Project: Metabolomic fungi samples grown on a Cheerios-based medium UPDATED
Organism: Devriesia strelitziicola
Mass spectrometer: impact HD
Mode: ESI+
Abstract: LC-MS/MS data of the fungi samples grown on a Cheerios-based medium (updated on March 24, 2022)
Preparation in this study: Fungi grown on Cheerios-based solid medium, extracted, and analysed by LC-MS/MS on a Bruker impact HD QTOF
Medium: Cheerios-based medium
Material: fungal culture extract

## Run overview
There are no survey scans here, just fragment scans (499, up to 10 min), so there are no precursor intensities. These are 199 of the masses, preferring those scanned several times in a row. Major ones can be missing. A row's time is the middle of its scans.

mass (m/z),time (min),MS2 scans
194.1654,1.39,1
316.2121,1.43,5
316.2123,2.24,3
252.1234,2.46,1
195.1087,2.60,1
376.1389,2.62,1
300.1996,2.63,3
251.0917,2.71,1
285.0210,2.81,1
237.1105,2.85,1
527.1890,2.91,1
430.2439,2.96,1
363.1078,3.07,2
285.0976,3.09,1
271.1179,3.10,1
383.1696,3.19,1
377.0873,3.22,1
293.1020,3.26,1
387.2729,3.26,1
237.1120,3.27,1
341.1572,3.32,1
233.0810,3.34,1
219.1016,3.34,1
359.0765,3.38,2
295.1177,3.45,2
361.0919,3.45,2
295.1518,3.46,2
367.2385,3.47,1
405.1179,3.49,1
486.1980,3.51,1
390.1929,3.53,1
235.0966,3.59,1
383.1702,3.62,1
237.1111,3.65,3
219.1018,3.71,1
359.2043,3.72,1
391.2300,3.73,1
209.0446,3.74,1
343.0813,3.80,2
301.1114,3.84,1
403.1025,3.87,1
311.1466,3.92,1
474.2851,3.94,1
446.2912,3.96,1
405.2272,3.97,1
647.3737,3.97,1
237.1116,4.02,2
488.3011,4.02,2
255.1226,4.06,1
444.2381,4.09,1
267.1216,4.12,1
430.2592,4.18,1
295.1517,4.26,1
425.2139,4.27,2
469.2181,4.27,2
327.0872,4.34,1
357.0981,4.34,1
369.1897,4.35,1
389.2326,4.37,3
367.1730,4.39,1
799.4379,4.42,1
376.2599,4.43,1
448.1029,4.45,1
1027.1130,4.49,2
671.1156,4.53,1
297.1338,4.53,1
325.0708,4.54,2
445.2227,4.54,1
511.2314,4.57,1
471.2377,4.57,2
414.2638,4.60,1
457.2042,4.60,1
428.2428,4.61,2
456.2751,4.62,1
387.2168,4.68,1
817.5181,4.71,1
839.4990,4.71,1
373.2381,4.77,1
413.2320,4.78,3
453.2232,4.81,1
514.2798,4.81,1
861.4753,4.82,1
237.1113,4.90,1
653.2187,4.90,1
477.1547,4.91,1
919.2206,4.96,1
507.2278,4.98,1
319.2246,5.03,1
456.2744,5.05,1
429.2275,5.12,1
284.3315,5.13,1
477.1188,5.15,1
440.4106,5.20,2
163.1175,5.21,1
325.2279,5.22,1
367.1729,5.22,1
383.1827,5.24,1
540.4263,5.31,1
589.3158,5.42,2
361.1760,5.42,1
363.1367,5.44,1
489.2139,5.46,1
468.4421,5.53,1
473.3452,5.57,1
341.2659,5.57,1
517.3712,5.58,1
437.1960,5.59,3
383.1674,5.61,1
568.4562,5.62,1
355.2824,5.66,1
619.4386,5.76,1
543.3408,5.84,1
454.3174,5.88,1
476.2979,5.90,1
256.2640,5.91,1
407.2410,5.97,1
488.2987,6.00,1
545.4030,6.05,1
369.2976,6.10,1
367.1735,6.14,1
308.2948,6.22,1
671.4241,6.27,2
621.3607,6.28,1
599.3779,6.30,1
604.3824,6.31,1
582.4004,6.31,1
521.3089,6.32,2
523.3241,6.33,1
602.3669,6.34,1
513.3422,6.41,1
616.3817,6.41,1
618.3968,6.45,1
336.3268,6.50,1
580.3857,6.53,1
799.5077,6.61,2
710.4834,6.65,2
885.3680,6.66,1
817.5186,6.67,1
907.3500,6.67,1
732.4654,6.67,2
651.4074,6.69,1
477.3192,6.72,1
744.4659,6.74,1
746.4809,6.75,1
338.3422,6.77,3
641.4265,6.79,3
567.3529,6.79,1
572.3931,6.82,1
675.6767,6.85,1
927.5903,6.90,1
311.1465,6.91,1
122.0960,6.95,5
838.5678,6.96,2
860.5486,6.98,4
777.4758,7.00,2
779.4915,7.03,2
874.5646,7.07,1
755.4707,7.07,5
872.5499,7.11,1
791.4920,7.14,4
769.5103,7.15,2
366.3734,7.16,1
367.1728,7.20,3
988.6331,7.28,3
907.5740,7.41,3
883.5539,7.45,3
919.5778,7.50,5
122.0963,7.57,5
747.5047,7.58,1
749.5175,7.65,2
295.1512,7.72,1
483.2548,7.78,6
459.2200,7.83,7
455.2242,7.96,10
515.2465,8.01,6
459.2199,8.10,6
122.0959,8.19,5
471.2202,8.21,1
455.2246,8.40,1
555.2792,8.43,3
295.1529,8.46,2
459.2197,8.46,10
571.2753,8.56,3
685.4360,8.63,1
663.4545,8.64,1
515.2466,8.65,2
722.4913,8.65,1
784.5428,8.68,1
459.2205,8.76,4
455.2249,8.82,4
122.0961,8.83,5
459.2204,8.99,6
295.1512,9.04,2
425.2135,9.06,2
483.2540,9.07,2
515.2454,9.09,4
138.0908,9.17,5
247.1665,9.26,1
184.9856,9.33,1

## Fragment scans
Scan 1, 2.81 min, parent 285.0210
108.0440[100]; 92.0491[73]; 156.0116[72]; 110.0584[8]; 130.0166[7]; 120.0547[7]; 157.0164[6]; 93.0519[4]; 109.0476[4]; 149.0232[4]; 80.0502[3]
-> [M+H]+, C10H9ClN4O2S, Nc1ccc(S(=O)(=O)Nc2ccc(Cl)nn2)cc1, Sulfachloropyridazine [level 2].
Peak formulas, by exact mass:
- 156.0116: C6H6NO2S+ (loss of C4H4ClN3)
- 130.0166: C4H5ClN3+ (loss of C6H5NO2S)
- 120.0547: C6H6N3+ (loss of C4H4ClNO2S)
- 108.0440: C6H6NO+ (loss of C4H4ClN3OS)
- 92.0491: C6H6N+ (loss of C4H4ClN3O2S)
- 80.0502: C5H6N+

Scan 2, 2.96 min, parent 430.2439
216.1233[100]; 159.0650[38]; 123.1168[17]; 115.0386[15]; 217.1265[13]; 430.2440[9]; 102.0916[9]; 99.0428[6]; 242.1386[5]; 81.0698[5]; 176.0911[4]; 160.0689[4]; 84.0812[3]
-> Likely COC(=O)CCC(=O)OCCN1C(C)(C)CC(OC(=O)CCC(=O)OC)CC1(C)C (C21H35NO8, [M+H]+).
Structure candidates for C21H35NO8 [M+H]+, most likely first:
- COC(=O)CCC(=O)OCCN1C(C)(C)CC(OC(=O)CCC(=O)OC)CC1(C)C (0.78)
- not listed (0.22)
Peak formulas, by exact mass:
- 430.2440: C21H36NO8+ precursor
- 242.1386: C12H20NO4+ (loss of C9H16O4)
- 216.1233: C10H18NO4+
- 159.0650: C7H11O4+
- 123.1168: C9H15+
- 115.0386: C5H7O3+
- 102.0916: C5H12NO+
- 81.0698: C6H9+

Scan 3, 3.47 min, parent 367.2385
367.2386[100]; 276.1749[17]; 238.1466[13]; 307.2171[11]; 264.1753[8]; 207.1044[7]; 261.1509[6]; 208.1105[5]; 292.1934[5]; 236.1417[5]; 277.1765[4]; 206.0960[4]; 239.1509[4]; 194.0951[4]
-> [M+H]+ of Fumigaclavine C (C23H30N2O2); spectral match. C=CC(C)(C)c1[nH]c2cccc3c2c1CC1C3C(OC(C)=O)C(C)CN1C.
Peak formulas, by exact mass:
- 367.2386: C23H31N2O2+ precursor
- 307.2171: C21H27N2+ (loss of C2H4O2)
- 292.1934: C20H24N2+•
- 276.1749: C20H22N+ (loss of C3H9NO2)
- 264.1753: C19H22N+ (loss of C4H9NO2)
- 261.1509: C19H19N+•
- 238.1466: C16H18N2+•
- 207.1044: C15H13N+•
- 206.0960: C15H12N+ (loss of C8H19NO2)

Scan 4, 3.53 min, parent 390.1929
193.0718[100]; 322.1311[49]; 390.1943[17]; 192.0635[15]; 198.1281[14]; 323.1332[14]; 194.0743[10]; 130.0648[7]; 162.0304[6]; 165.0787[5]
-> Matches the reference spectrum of Roquefortine C. Formula C22H23N5O2, ion [M+H]+, structure C=CC(C)(C)C12CC3C(O)=NC(=Cc4cnc[nH]4)C(=O)N3C1Nc1ccccc12.
Peak formulas, by exact mass:
- 390.1943: C22H24N5O2+ precursor
- 198.1281: C14H16N+ (loss of C8H8N4O2)
- 193.0718: C8H9N4O2+ (loss of C14H15N)
- 192.0635: C8H8N4O2+•
- 162.0304: C7H4N3O2+
- 130.0648: C9H8N+

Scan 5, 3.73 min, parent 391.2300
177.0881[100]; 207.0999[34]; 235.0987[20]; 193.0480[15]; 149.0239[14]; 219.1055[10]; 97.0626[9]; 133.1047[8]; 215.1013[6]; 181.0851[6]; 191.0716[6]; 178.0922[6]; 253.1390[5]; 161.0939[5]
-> Likely Hexa(methoxymethyl)melamine, COCN(COC)c1nc(N(COC)COC)nc(N(COC)COC)n1 (C15H30N6O6, [M+H]+).
Structure candidates for C15H30N6O6 [M+H]+, most likely first:
- Hexa(methoxymethyl)melamine, COCN(COC)c1nc(N(COC)COC)nc(N(COC)COC)n1 (0.71)
- not listed (0.29)
Peak formulas, by exact mass:
- 253.1390: C9H21N2O6+ (loss of C6H10N4)
- 207.0999: C10H13N3O2+•
- 193.0480: C8H7N3O3+•
- 177.0881: C7H9N6+
- 149.0239: C8H5O3+

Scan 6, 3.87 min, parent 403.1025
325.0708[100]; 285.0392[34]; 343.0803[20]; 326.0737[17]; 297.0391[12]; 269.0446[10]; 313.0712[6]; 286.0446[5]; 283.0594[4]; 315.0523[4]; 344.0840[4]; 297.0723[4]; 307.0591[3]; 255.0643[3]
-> [M+H]+ of C20H18O9; best candidate, uncertain: versiconol acetate, CC(=O)OCCC(CO)c1c(O)cc2c(c1O)C(=O)c1c(O)cc(O)cc1C2=O.
Structure candidates for C20H18O9 [M+H]+, most likely first:
- versiconol acetate, CC(=O)OCCC(CO)c1c(O)cc2c(c1O)C(=O)c1c(O)cc(O)cc1C2=O (0.68)
- not listed (0.32)
Peak formulas, by exact mass:
- 343.0803: C18H15O7+ (loss of C2H4O2)
- 325.0708: C18H13O6+ (loss of C2H6O3)
- 313.0712: C17H13O6+ (loss of C3H6O3)
- 297.0391: C16H9O6+ (loss of C4H10O3)
- 285.0392: C15H9O6+ (loss of C5H10O3)
- 283.0594: C16H11O5+ (loss of C4H8O4)
- 269.0446: C15H9O5+ (loss of C5H10O4)

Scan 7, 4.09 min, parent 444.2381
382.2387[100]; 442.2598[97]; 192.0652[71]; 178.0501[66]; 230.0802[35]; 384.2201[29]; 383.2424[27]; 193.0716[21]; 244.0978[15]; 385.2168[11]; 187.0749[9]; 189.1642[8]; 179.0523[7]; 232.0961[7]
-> Tentatively Stachyin A, CC(=O)OC1CC2(C)C(CCC(C)C23Cc2c(O)cc4c(c2O3)CNC4=O)C(C)(C)C1O or a related isomer (C25H33NO6, [M+H]+). Class: Isoindoles and derivatives.
Structure candidates for C25H33NO6 [M+H]+, most likely first:
- Stachyin A, CC(=O)OC1CC2(C)C(CCC(C)C23Cc2c(O)cc4c(c2O3)CNC4=O)C(C)(C)C1O (0.06)
- Chartarlactam K, CC(=O)OC1C(O)CC2(C)C(CCC(C)C23Cc2c(O)cc4c(c2O3)CNC4=O)C1(C)C (0.04)
- not listed (0.90)
Peak formulas, by exact mass:
- 382.2387: C24H32NO3+ (loss of CH2O3)
- 232.0961: C13H14NO3+
- 230.0802: C13H12NO3+
- 192.0652: C10H10NO3+
- 189.1642: C14H21+
- 187.0749: C12H11O2+
- 178.0501: C9H8NO3+

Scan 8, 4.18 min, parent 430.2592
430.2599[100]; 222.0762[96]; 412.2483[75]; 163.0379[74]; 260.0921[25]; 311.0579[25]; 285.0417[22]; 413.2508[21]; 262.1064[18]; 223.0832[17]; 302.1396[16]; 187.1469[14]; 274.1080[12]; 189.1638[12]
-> [M+H]+ of C25H35NO5; probably Stachybotramide, CC1CCC2C(C)(C)C(O)CCC2(C)C12Cc1c(O)cc3c(c1O2)CN(CCO)C3=O or a near isomer.
Structure candidates for C25H35NO5 [M+H]+, most likely first:
- Stachybotramide, CC1CCC2C(C)(C)C(O)CCC2(C)C12Cc1c(O)cc3c(c1O2)CN(CCO)C3=O (0.29)
- Chartarlactam H, CC1CCC2C(C)(C)C(O)CCC2(C)C12Cc1c(O)cc3c(c1O2)C(=O)N(CCO)C3 (0.04)
- not listed (0.67)
Peak formulas, by exact mass:
- 430.2599: C25H36NO5+ precursor
- 412.2483: C25H34NO4+ (loss of H2O)
- 302.1396: C17H20NO4+ (loss of C8H16O)
- 274.1080: C15H16NO4+ (loss of C10H20O)
- 262.1064: C14H16NO4+ (loss of C11H20O)
- 260.0921: C14H14NO4+ (loss of C11H22O)
- 223.0832: C11H13NO4+•
- 222.0762: C11H12NO4+
- 189.1638: C14H21+
- 163.0379: C9H7O3+

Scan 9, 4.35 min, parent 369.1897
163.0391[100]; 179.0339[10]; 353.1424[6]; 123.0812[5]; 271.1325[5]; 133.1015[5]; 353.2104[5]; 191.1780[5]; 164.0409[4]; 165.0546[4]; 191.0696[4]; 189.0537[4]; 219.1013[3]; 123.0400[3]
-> Tentatively 3-Hydroxytetradecane-1,3,4-tricarboxylate, CCCCCCCCCCC(C(=O)O)C(O)(CCC(=O)O)C(=O)O or a related isomer (C17H30O7, [M+Na]+). This scan alone may not settle the call.
Structure candidates for C17H30O7 [M+Na]+, most likely first:
- 3-Hydroxytetradecane-1,3,4-tricarboxylate, CCCCCCCCCCC(C(=O)O)C(O)(CCC(=O)O)C(=O)O (0.27)
- 2-hydroxytetradecane-1,2,3-tricarboxylic acid, CCCCCCCCCCCC(C(=O)O)C(O)(CC(=O)O)C(=O)O (0.09)
- not listed (0.64)
Peak formulas, by exact mass:
- 179.0339: C9H7O4+
- 165.0546: C9H9O3+
- 163.0391: C9H7O3+
- 133.1015: C10H13+
- 123.0812: C8H11O+

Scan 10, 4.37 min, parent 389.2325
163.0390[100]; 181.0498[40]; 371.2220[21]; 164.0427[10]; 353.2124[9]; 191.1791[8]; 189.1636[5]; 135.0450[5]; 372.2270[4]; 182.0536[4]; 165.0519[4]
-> Tentatively Mer-NF5003E, CC1CCC2C(C)(C)C(O)CCC2(C)C12Cc1c(O)cc(CO)c(C=O)c1O2 or a related isomer (C23H32O5, [M+H]+).
Structure candidates for C23H32O5 [M+H]+, most likely first:
- Mer-NF5003E, CC1CCC2C(C)(C)C(O)CCC2(C)C12Cc1c(O)cc(CO)c(C=O)c1O2 (0.36)
- Myrothecisin D, CC1CCC2C(=CCC(O)C2(C)C)C1(C)Cc1c(O)cc(CO)c(C=O)c1O (0.19)
- CC1CCC2C(C)(C)C(O)CCC2(C)C12Cc1c(cc(CO)c(C=O)c1O)O2 (0.13)
- not listed (0.32)
Peak formulas, by exact mass:
- 371.2220: C23H31O4+ (loss of H2O)
- 191.1791: C14H23+ (loss of C9H10O5)
- 189.1636: C14H21+
- 181.0498: C9H9O4+
- 163.0390: C9H7O3+

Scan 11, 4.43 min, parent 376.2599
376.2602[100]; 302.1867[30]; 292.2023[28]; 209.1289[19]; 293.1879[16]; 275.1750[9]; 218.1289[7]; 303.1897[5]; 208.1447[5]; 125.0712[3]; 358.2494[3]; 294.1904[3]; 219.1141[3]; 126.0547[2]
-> Likely CC(C)(C)C(=O)Nc1cc(NC(=O)C(C)(C)C)cc(NC(=O)C(C)(C)C)c1 (C21H33N3O3, [M+H]+).
Structure candidates for C21H33N3O3 [M+H]+, most likely first:
- CC(C)(C)C(=O)Nc1cc(NC(=O)C(C)(C)C)cc(NC(=O)C(C)(C)C)c1 (0.71)
- not listed (0.29)
Peak formulas, by exact mass:
- 376.2602: C21H34N3O3+ precursor
- 358.2494: C21H32N3O2+ (loss of H2O)
- 302.1867: C17H24N3O2+ (loss of C4H10O)
- 293.1879: C19H23N3+•
- 292.2023: C16H26N3O2+ (loss of C5H8O)
- 275.1750: C16H23N2O2+ (loss of C5H11NO)
- 218.1289: C12H16N3O+ (loss of C9H18O2)
- 209.1289: C11H17N2O2+ (loss of C10H17NO)
- 208.1447: C11H18N3O+ (loss of C10H16O2)
- 126.0547: C6H8NO2+
- 125.0712: C6H9N2O+

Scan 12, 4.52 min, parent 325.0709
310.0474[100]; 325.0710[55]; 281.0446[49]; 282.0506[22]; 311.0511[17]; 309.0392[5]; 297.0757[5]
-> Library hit: Sterigmatocystin; C18H12O6; [M+H]+; COc1cc2c(c3oc4cccc(O)c4c(=O)c13)C1C=COC1O2.
Peak formulas, by exact mass:
- 325.0710: C18H13O6+ precursor
- 310.0474: C17H10O6+•
- 309.0392: C17H9O6+ (loss of CH4)
- 297.0757: C17H13O5+ (loss of CO)
- 281.0446: C16H9O5+ (loss of C2H4O)

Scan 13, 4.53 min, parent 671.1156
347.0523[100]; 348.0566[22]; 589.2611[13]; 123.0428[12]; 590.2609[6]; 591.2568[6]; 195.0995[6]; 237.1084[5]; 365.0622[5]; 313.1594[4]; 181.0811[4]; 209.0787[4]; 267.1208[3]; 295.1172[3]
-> Appears at about the same time as scan 12, and together they fit one molecule, C18H12O6, as [M+H]+ there and [2M+Na]+ here. Likely Sterigmatocystin, COc1cc2c(c3oc4cccc(O)c4c(=O)c13)C1C=COC1O2 (C18H12O6, [2M+Na]+). This ion alone may not settle the call.
Peak formulas, by exact mass:
- 365.0622: C18H14NaO7+
- 347.0523: C18H12NaO6+

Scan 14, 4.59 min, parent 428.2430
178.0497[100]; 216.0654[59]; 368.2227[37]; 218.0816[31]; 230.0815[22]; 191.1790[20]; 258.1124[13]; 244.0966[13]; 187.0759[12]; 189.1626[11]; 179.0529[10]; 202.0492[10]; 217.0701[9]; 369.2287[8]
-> C25H33NO5, [M+H]+: Stachybomycin E or an isomer (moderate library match). CC(=O)OC1CCC2(C)C(CCC(C)C23Cc2c(O)cc4c(c2O3)CNC4=O)C1(C)C.
Peak formulas, by exact mass:
- 368.2227: C23H30NO3+ (loss of C2H4O2)
- 258.1124: C15H16NO3+ (loss of C10H18O2)
- 230.0815: C13H12NO3+ (loss of C12H22O2)
- 218.0816: C12H12NO3+
- 216.0654: C12H10NO3+
- 191.1790: C14H23+
- 178.0497: C9H8NO3+

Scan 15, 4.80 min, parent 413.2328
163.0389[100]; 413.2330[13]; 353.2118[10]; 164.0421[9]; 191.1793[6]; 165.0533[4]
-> Tentatively Stachybotrysin B, CC(=O)OC1CCC2(C)C(CCC(C)C23Cc2c(O)cc(CO)c(C=O)c2O3)C1(C)C or a related isomer (C25H34O6, [M+H-H2O]+).
Structure candidates for C25H34O6 [M+H-H2O]+, most likely first:
- Stachybotrysin B, CC(=O)OC1CCC2(C)C(CCC(C)C23Cc2c(O)cc(CO)c(C=O)c2O3)C1(C)C (0.06)
- Myrothecisin C, CC(=O)OC1CC=C2C(CCC(C)C2(C)Cc2c(O)cc(CO)c(C=O)c2O)C1(C)C (0.05)
- not listed (0.89)
Peak formulas, by exact mass:
- 413.2330: C25H33O5+ precursor
- 353.2118: C23H29O3+ (loss of C2H4O2)
- 191.1793: C14H23+
- 163.0389: C9H7O3+

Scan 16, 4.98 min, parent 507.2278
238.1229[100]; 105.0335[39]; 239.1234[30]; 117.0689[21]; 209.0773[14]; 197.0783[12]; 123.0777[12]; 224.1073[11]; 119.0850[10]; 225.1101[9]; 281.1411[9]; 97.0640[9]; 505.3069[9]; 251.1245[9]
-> Likely Asperphenamate, O=C(NC(COC(=O)C(Cc1ccccc1)NC(=O)c1ccccc1)Cc1ccccc1)c1ccccc1 (C32H30N2O4, [M+H]+).
Structure candidates for C32H30N2O4 [M+H]+, most likely first:
- Asperphenamate, O=C(NC(COC(=O)C(Cc1ccccc1)NC(=O)c1ccccc1)Cc1ccccc1)c1ccccc1 (0.79)
- not listed (0.21)
Peak formulas, by exact mass:
- 238.1229: C16H16NO+
- 224.1073: C15H14NO+
- 119.0850: C9H11+
- 117.0689: C9H9+
- 105.0335: C7H5O+ benzoyl
- 97.0640: C6H9O+

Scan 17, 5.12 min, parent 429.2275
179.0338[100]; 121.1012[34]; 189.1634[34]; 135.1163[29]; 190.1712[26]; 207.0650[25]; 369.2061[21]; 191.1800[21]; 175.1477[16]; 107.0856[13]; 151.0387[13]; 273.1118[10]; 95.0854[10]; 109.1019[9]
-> Level 3: C25H32O6 | [M+H]+ | CC(=O)OC1CCC2(C)C(CCC(C)C23Cc2c(O)cc4c(c2O3)COC4=O)C1(C)C or isomer.
Peak formulas, by exact mass:
- 369.2061: C23H29O4+ (loss of C2H4O2)
- 273.1118: C16H17O4+ (loss of C9H16O2)
- 207.0650: C11H11O4+
- 191.1800: C14H23+
- 190.1712: C14H22+•
- 189.1634: C14H21+
- 179.0338: C9H7O4+
- 175.1477: C13H19+
- 151.0387: C8H7O3+
- 135.1163: C10H15+
- 121.1012: C9H13+
- 109.1019: C8H13+
- 107.0856: C8H11+
- 95.0854: C7H11+

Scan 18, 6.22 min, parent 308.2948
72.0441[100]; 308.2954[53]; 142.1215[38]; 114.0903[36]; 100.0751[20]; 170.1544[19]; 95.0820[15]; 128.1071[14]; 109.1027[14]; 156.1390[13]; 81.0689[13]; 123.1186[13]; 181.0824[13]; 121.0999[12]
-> Tentatively the lipid FA 18:2 amide of dimethylamine (C20H37NO, [M+H]+). This scan alone may not settle the call.
Peak formulas, by exact mass:
- 308.2954: C20H38NO+ precursor
- 170.1544: C10H20NO+ (loss of C10H18)
- 156.1390: C9H18NO+ (loss of C11H20)
- 128.1071: C7H14NO+ (loss of C13H24)
- 114.0903: C6H12NO+ (loss of C14H26)
- 100.0751: C5H10NO+
- 81.0689: C6H9+
- 72.0441: C3H6NO+

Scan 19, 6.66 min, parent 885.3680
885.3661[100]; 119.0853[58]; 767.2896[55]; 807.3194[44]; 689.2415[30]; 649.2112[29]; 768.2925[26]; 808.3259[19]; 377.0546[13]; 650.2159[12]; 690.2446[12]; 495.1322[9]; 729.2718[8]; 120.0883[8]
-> [M+H]+ of C53H58O8P2; best candidate, uncertain: CC(C)(c1ccccc1)c1ccc(OP2(=O)OCC3(CO2)COP(=O)(Oc2ccc(C(C)(C)c4ccccc4)cc2C(C)(C)c2ccccc2)OC3)c(C(C)(C)c2ccccc2)c1.
Structure candidates for C53H58O8P2 [M+H]+, most likely first:
- CC(C)(c1ccccc1)c1ccc(OP2(=O)OCC3(CO2)COP(=O)(Oc2ccc(C(C)(C)c4ccccc4)cc2C(C)(C)c2ccccc2)OC3)c(C(C)(C)c2ccccc2)c1 (0.55)
- not listed (0.45)
Peak formulas, by exact mass:
- 885.3661: C53H59O8P2+ precursor
- 808.3259: C47H54O8P2+•
- 807.3194: C47H53O8P2+ (loss of C6H6)
- 729.2718: C41H47O8P2+ (loss of C12H12)
- 689.2415: C38H43O8P2+ (loss of C15H16)
- 649.2112: C35H39O8P2+
- 495.1322: C23H29O8P2+
- 377.0546: C14H19O8P2+
- 119.0853: C9H11+

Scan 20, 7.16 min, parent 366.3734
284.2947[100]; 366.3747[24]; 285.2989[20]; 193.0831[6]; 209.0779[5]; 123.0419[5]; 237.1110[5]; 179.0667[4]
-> Tentatively N-cyclohexyloctadecanamide, CCCCCCCCCCCCCCCCCC(=O)NC1CCCCC1 or a related isomer (C24H47NO, [M+H]+). This scan alone may not settle the call.
Peak formulas, by exact mass:
- 366.3747: C24H48NO+ precursor
- 284.2947: C18H38NO+ (loss of C6H10)

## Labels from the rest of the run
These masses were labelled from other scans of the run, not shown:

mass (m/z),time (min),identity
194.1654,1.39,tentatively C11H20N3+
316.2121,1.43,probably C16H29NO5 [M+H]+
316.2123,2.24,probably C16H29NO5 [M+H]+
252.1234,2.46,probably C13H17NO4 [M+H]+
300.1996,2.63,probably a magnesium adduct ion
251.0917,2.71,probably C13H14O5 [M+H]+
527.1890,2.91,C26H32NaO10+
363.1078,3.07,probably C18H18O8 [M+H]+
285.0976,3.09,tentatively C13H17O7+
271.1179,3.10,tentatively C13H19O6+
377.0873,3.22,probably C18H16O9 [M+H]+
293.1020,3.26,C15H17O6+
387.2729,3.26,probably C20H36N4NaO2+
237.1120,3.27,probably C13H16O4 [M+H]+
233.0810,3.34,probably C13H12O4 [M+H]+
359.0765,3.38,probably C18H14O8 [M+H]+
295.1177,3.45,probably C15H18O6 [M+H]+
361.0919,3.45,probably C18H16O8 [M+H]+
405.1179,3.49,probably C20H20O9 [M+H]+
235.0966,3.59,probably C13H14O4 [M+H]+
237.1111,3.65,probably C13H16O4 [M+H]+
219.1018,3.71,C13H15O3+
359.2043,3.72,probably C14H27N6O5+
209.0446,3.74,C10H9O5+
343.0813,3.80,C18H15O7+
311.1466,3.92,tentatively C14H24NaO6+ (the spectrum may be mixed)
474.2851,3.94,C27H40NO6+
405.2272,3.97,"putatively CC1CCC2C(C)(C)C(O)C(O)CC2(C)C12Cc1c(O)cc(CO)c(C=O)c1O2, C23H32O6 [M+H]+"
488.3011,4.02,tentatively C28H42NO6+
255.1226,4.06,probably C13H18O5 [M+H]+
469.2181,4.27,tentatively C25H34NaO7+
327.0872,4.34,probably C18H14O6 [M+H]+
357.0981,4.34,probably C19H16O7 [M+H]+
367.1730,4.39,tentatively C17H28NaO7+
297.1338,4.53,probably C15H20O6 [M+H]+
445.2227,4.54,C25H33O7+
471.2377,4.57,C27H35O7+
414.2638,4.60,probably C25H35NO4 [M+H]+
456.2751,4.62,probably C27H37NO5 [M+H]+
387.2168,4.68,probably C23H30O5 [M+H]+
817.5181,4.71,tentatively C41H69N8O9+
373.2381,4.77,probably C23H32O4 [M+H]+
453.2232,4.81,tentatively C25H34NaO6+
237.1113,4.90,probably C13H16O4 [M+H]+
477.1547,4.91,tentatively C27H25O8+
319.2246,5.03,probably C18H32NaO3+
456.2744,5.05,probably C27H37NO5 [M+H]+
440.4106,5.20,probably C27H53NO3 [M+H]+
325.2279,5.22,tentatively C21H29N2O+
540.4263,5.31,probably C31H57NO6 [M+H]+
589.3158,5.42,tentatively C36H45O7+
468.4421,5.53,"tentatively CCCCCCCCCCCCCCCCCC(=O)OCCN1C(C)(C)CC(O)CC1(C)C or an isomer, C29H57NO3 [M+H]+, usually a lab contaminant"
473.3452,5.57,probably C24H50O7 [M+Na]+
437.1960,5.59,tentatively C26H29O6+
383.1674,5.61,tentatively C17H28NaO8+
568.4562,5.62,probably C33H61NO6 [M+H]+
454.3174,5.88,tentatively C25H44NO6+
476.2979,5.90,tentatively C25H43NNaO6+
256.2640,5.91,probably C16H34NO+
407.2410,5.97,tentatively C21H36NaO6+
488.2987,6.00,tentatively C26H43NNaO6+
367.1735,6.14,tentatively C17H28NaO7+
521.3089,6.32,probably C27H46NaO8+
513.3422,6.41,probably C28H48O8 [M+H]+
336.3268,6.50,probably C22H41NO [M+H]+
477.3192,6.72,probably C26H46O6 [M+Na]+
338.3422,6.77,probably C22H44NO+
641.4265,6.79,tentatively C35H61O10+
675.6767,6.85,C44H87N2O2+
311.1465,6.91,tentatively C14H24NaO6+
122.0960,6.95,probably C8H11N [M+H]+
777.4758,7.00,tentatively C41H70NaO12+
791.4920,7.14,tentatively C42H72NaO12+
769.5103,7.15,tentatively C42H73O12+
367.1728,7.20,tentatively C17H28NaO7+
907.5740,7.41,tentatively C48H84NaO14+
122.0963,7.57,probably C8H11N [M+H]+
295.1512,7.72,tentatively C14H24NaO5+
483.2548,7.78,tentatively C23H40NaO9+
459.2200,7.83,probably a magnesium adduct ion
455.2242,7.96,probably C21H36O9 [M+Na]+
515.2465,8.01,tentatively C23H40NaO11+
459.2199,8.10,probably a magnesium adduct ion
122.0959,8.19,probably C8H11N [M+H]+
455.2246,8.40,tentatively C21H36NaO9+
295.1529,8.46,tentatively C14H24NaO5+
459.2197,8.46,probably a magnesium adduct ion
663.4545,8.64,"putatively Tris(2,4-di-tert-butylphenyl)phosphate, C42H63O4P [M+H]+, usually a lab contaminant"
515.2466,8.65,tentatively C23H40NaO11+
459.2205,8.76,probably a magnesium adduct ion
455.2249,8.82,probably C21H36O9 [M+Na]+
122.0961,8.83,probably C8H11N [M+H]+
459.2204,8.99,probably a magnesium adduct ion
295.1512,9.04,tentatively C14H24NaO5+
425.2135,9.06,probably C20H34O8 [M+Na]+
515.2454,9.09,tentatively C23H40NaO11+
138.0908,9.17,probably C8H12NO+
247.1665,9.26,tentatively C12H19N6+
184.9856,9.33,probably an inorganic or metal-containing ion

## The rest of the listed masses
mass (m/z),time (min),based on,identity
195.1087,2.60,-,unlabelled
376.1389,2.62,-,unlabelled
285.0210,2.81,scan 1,"putatively Sulfachloropyridazine, C10H9ClN4O2S [M+H]+, often an added standard"
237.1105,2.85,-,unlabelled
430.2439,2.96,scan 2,"likely COC(=O)CCC(=O)OCCN1C(C)(C)CC(OC(=O)CCC(=O)OC)CC1(C)C, C21H35NO8 [M+H]+, usually a lab contaminant"
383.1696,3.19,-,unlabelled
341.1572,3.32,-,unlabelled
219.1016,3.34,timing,probably [M+H-H2O]+ of the molecule that gives 237.1120 (C13H16O4)
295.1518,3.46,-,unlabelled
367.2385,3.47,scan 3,"putatively Fumigaclavine C, C23H30N2O2 [M+H]+"
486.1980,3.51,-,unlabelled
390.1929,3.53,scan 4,"putatively Roquefortine C, C22H23N5O2 [M+H]+"
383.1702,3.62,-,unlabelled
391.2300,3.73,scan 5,"likely Hexa(methoxymethyl)melamine, C15H30N6O6 [M+H]+, usually a lab contaminant"
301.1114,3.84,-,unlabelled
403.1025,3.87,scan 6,"tentatively versiconol acetate, C20H18O9 [M+H]+"
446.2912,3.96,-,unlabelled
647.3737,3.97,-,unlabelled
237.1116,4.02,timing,probably [M+H-H2O]+ of the molecule that gives 255.1226 (C13H18O5)
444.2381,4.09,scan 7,"tentatively Stachyin A or an isomer, C25H33NO6 [M+H]+"
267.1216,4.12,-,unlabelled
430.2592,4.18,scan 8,"likely Stachybotramide or an isomer, C25H35NO5 [M+H]+"
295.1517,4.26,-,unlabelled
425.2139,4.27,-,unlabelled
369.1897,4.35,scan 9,"tentatively 3-Hydroxytetradecane-1,3,4-tricarboxylate or an isomer, C17H30O7 [M+Na]+"
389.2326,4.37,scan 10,"tentatively Mer-NF5003E or an isomer, C23H32O5 [M+H]+"
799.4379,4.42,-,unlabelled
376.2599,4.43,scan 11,"likely CC(C)(C)C(=O)Nc1cc(NC(=O)C(C)(C)C)cc(NC(=O)C(C)(C)C)c1, C21H33N3O3 [M+H]+, usually a lab contaminant"
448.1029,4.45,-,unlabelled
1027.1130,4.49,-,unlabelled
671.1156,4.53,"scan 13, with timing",probably [2M+Na]+ of the molecule that gives 325.0708 (putatively Sterigmatocystin)
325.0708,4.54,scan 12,"putatively Sterigmatocystin, C18H12O6 [M+H]+"
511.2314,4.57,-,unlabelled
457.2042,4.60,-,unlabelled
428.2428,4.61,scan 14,"tentatively Stachybomycin E or an isomer, C25H33NO5 [M+H]+"
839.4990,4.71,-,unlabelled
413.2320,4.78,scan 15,"tentatively Stachybotrysin B or an isomer, C25H34O6 [M+H-H2O]+"
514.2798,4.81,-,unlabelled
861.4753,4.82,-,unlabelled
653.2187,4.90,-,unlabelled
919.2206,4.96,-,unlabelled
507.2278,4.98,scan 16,"likely Asperphenamate, C32H30N2O4 [M+H]+"
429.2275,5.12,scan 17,"tentatively CC(=O)OC1CCC2(C)C(CCC(C)C23Cc2c(O)cc4c(c2O3)COC4=O)C1(C)C or an isomer, C25H32O6 [M+H]+"
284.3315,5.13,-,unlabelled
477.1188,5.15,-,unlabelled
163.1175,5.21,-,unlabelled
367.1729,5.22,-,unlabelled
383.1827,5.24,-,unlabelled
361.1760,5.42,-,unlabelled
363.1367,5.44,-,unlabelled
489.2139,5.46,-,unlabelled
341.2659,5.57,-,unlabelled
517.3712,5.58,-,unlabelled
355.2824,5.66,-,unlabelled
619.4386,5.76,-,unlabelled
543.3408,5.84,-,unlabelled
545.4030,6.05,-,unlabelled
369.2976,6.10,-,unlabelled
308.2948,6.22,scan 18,"tentatively FA 18:2 amide of dimethylamine, C20H37NO [M+H]+"
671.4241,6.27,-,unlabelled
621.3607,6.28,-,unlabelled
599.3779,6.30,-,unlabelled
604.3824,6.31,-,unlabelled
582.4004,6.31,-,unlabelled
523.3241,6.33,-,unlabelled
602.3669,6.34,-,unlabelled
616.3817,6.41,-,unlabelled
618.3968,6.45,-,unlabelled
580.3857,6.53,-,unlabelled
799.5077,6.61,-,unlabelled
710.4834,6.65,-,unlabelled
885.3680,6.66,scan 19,"tentatively CC(C)(c1ccccc1)c1ccc(OP2(=O)OCC3(CO2)COP(=O)(Oc2ccc(C(C)(C)c4ccccc4)cc2C(C)(C)c2ccccc2)OC3)c(C(C)(C)c2ccccc2)c1, C53H58O8P2 [M+H]+, usually a lab contaminant"
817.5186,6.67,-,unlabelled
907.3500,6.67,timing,"probably [M+Na]+ of the molecule that gives 885.3680 (C53H58O8P2), usually a lab contaminant"
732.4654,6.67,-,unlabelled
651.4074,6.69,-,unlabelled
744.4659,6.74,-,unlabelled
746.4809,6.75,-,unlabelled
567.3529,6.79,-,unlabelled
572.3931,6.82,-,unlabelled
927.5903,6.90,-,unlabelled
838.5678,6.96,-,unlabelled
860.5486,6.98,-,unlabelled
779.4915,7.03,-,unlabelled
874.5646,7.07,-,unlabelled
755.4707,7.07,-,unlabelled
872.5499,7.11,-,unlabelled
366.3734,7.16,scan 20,"tentatively N-cyclohexyloctadecanamide or an isomer, C24H47NO [M+H]+, usually a lab contaminant"
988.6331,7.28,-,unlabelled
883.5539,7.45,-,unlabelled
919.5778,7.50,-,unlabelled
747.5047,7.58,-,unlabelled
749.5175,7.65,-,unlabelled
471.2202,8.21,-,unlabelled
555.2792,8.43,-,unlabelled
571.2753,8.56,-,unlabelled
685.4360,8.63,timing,"probably [M+Na]+ of the molecule that gives 663.4545 (putatively Tris(2,4-di-tert-butylphenyl)phosphate), usually a lab contaminant"
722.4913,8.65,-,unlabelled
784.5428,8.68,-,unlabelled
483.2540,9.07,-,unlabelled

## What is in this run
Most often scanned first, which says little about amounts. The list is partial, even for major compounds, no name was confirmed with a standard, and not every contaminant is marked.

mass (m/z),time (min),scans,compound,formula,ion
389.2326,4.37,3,tentatively Mer-NF5003E or an isomer,C23H32O5,[M+H]+
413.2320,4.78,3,tentatively Stachybotrysin B or an isomer,C25H34O6,[M+H-H2O]+
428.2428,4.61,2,tentatively Stachybomycin E or an isomer,C25H33NO5,[M+H]+
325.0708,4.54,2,putatively Sterigmatocystin,C18H12O6,[M+H]+
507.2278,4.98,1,likely Asperphenamate,C32H30N2O4,[M+H]+
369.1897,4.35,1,"tentatively 3-Hydroxytetradecane-1,3,4-tricarboxylate or an isomer",C17H30O7,[M+Na]+
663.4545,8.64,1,"putatively Tris(2,4-di-tert-butylphenyl)phosphate, usually a lab contaminant",C42H63O4P,[M+H]+
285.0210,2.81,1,"putatively Sulfachloropyridazine, often an added standard",C10H9ClN4O2S,[M+H]+
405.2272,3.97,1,putatively CC1CCC2C(C)(C)C(O)C(O)CC2(C)C12Cc1c(O)cc(CO)c(C=O)c1O2,C23H32O6,[M+H]+
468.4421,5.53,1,"tentatively CCCCCCCCCCCCCCCCCC(=O)OCCN1C(C)(C)CC(O)CC1(C)C or an isomer, usually a lab contaminant",C29H57NO3,[M+H]+
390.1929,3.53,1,putatively Roquefortine C,C22H23N5O2,[M+H]+
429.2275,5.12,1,tentatively CC(=O)OC1CCC2(C)C(CCC(C)C23Cc2c(O)cc4c(c2O3)COC4=O)C1(C)C or an isomer,C25H32O6,[M+H]+
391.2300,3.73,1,"likely Hexa(methoxymethyl)melamine, usually a lab contaminant",C15H30N6O6,[M+H]+
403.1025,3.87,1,tentatively versiconol acetate,C20H18O9,[M+H]+
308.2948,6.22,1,tentatively FA 18:2 amide of dimethylamine,C20H37NO,[M+H]+
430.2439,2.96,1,"likely COC(=O)CCC(=O)OCCN1C(C)(C)CC(OC(=O)CCC(=O)OC)CC1(C)C, usually a lab contaminant",C21H35NO8,[M+H]+
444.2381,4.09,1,tentatively Stachyin A or an isomer,C25H33NO6,[M+H]+
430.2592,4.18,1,likely Stachybotramide or an isomer,C25H35NO5,[M+H]+
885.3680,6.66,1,"tentatively CC(C)(c1ccccc1)c1ccc(OP2(=O)OCC3(CO2)COP(=O)(Oc2ccc(C(C)(C)c4ccccc4)cc2C(C)(C)c2ccccc2)OC3)c(C(C)(C)c2ccccc2)c1, usually a lab contaminant",C53H58O8P2,[M+H]+
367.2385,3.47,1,putatively Fumigaclavine C,C23H30N2O2,[M+H]+
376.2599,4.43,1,"likely CC(C)(C)C(=O)Nc1cc(NC(=O)C(C)(C)C)cc(NC(=O)C(C)(C)C)c1, usually a lab contaminant",C21H33N3O3,[M+H]+
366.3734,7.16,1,"tentatively N-cyclohexyloctadecanamide or an isomer, usually a lab contaminant",C24H47NO,[M+H]+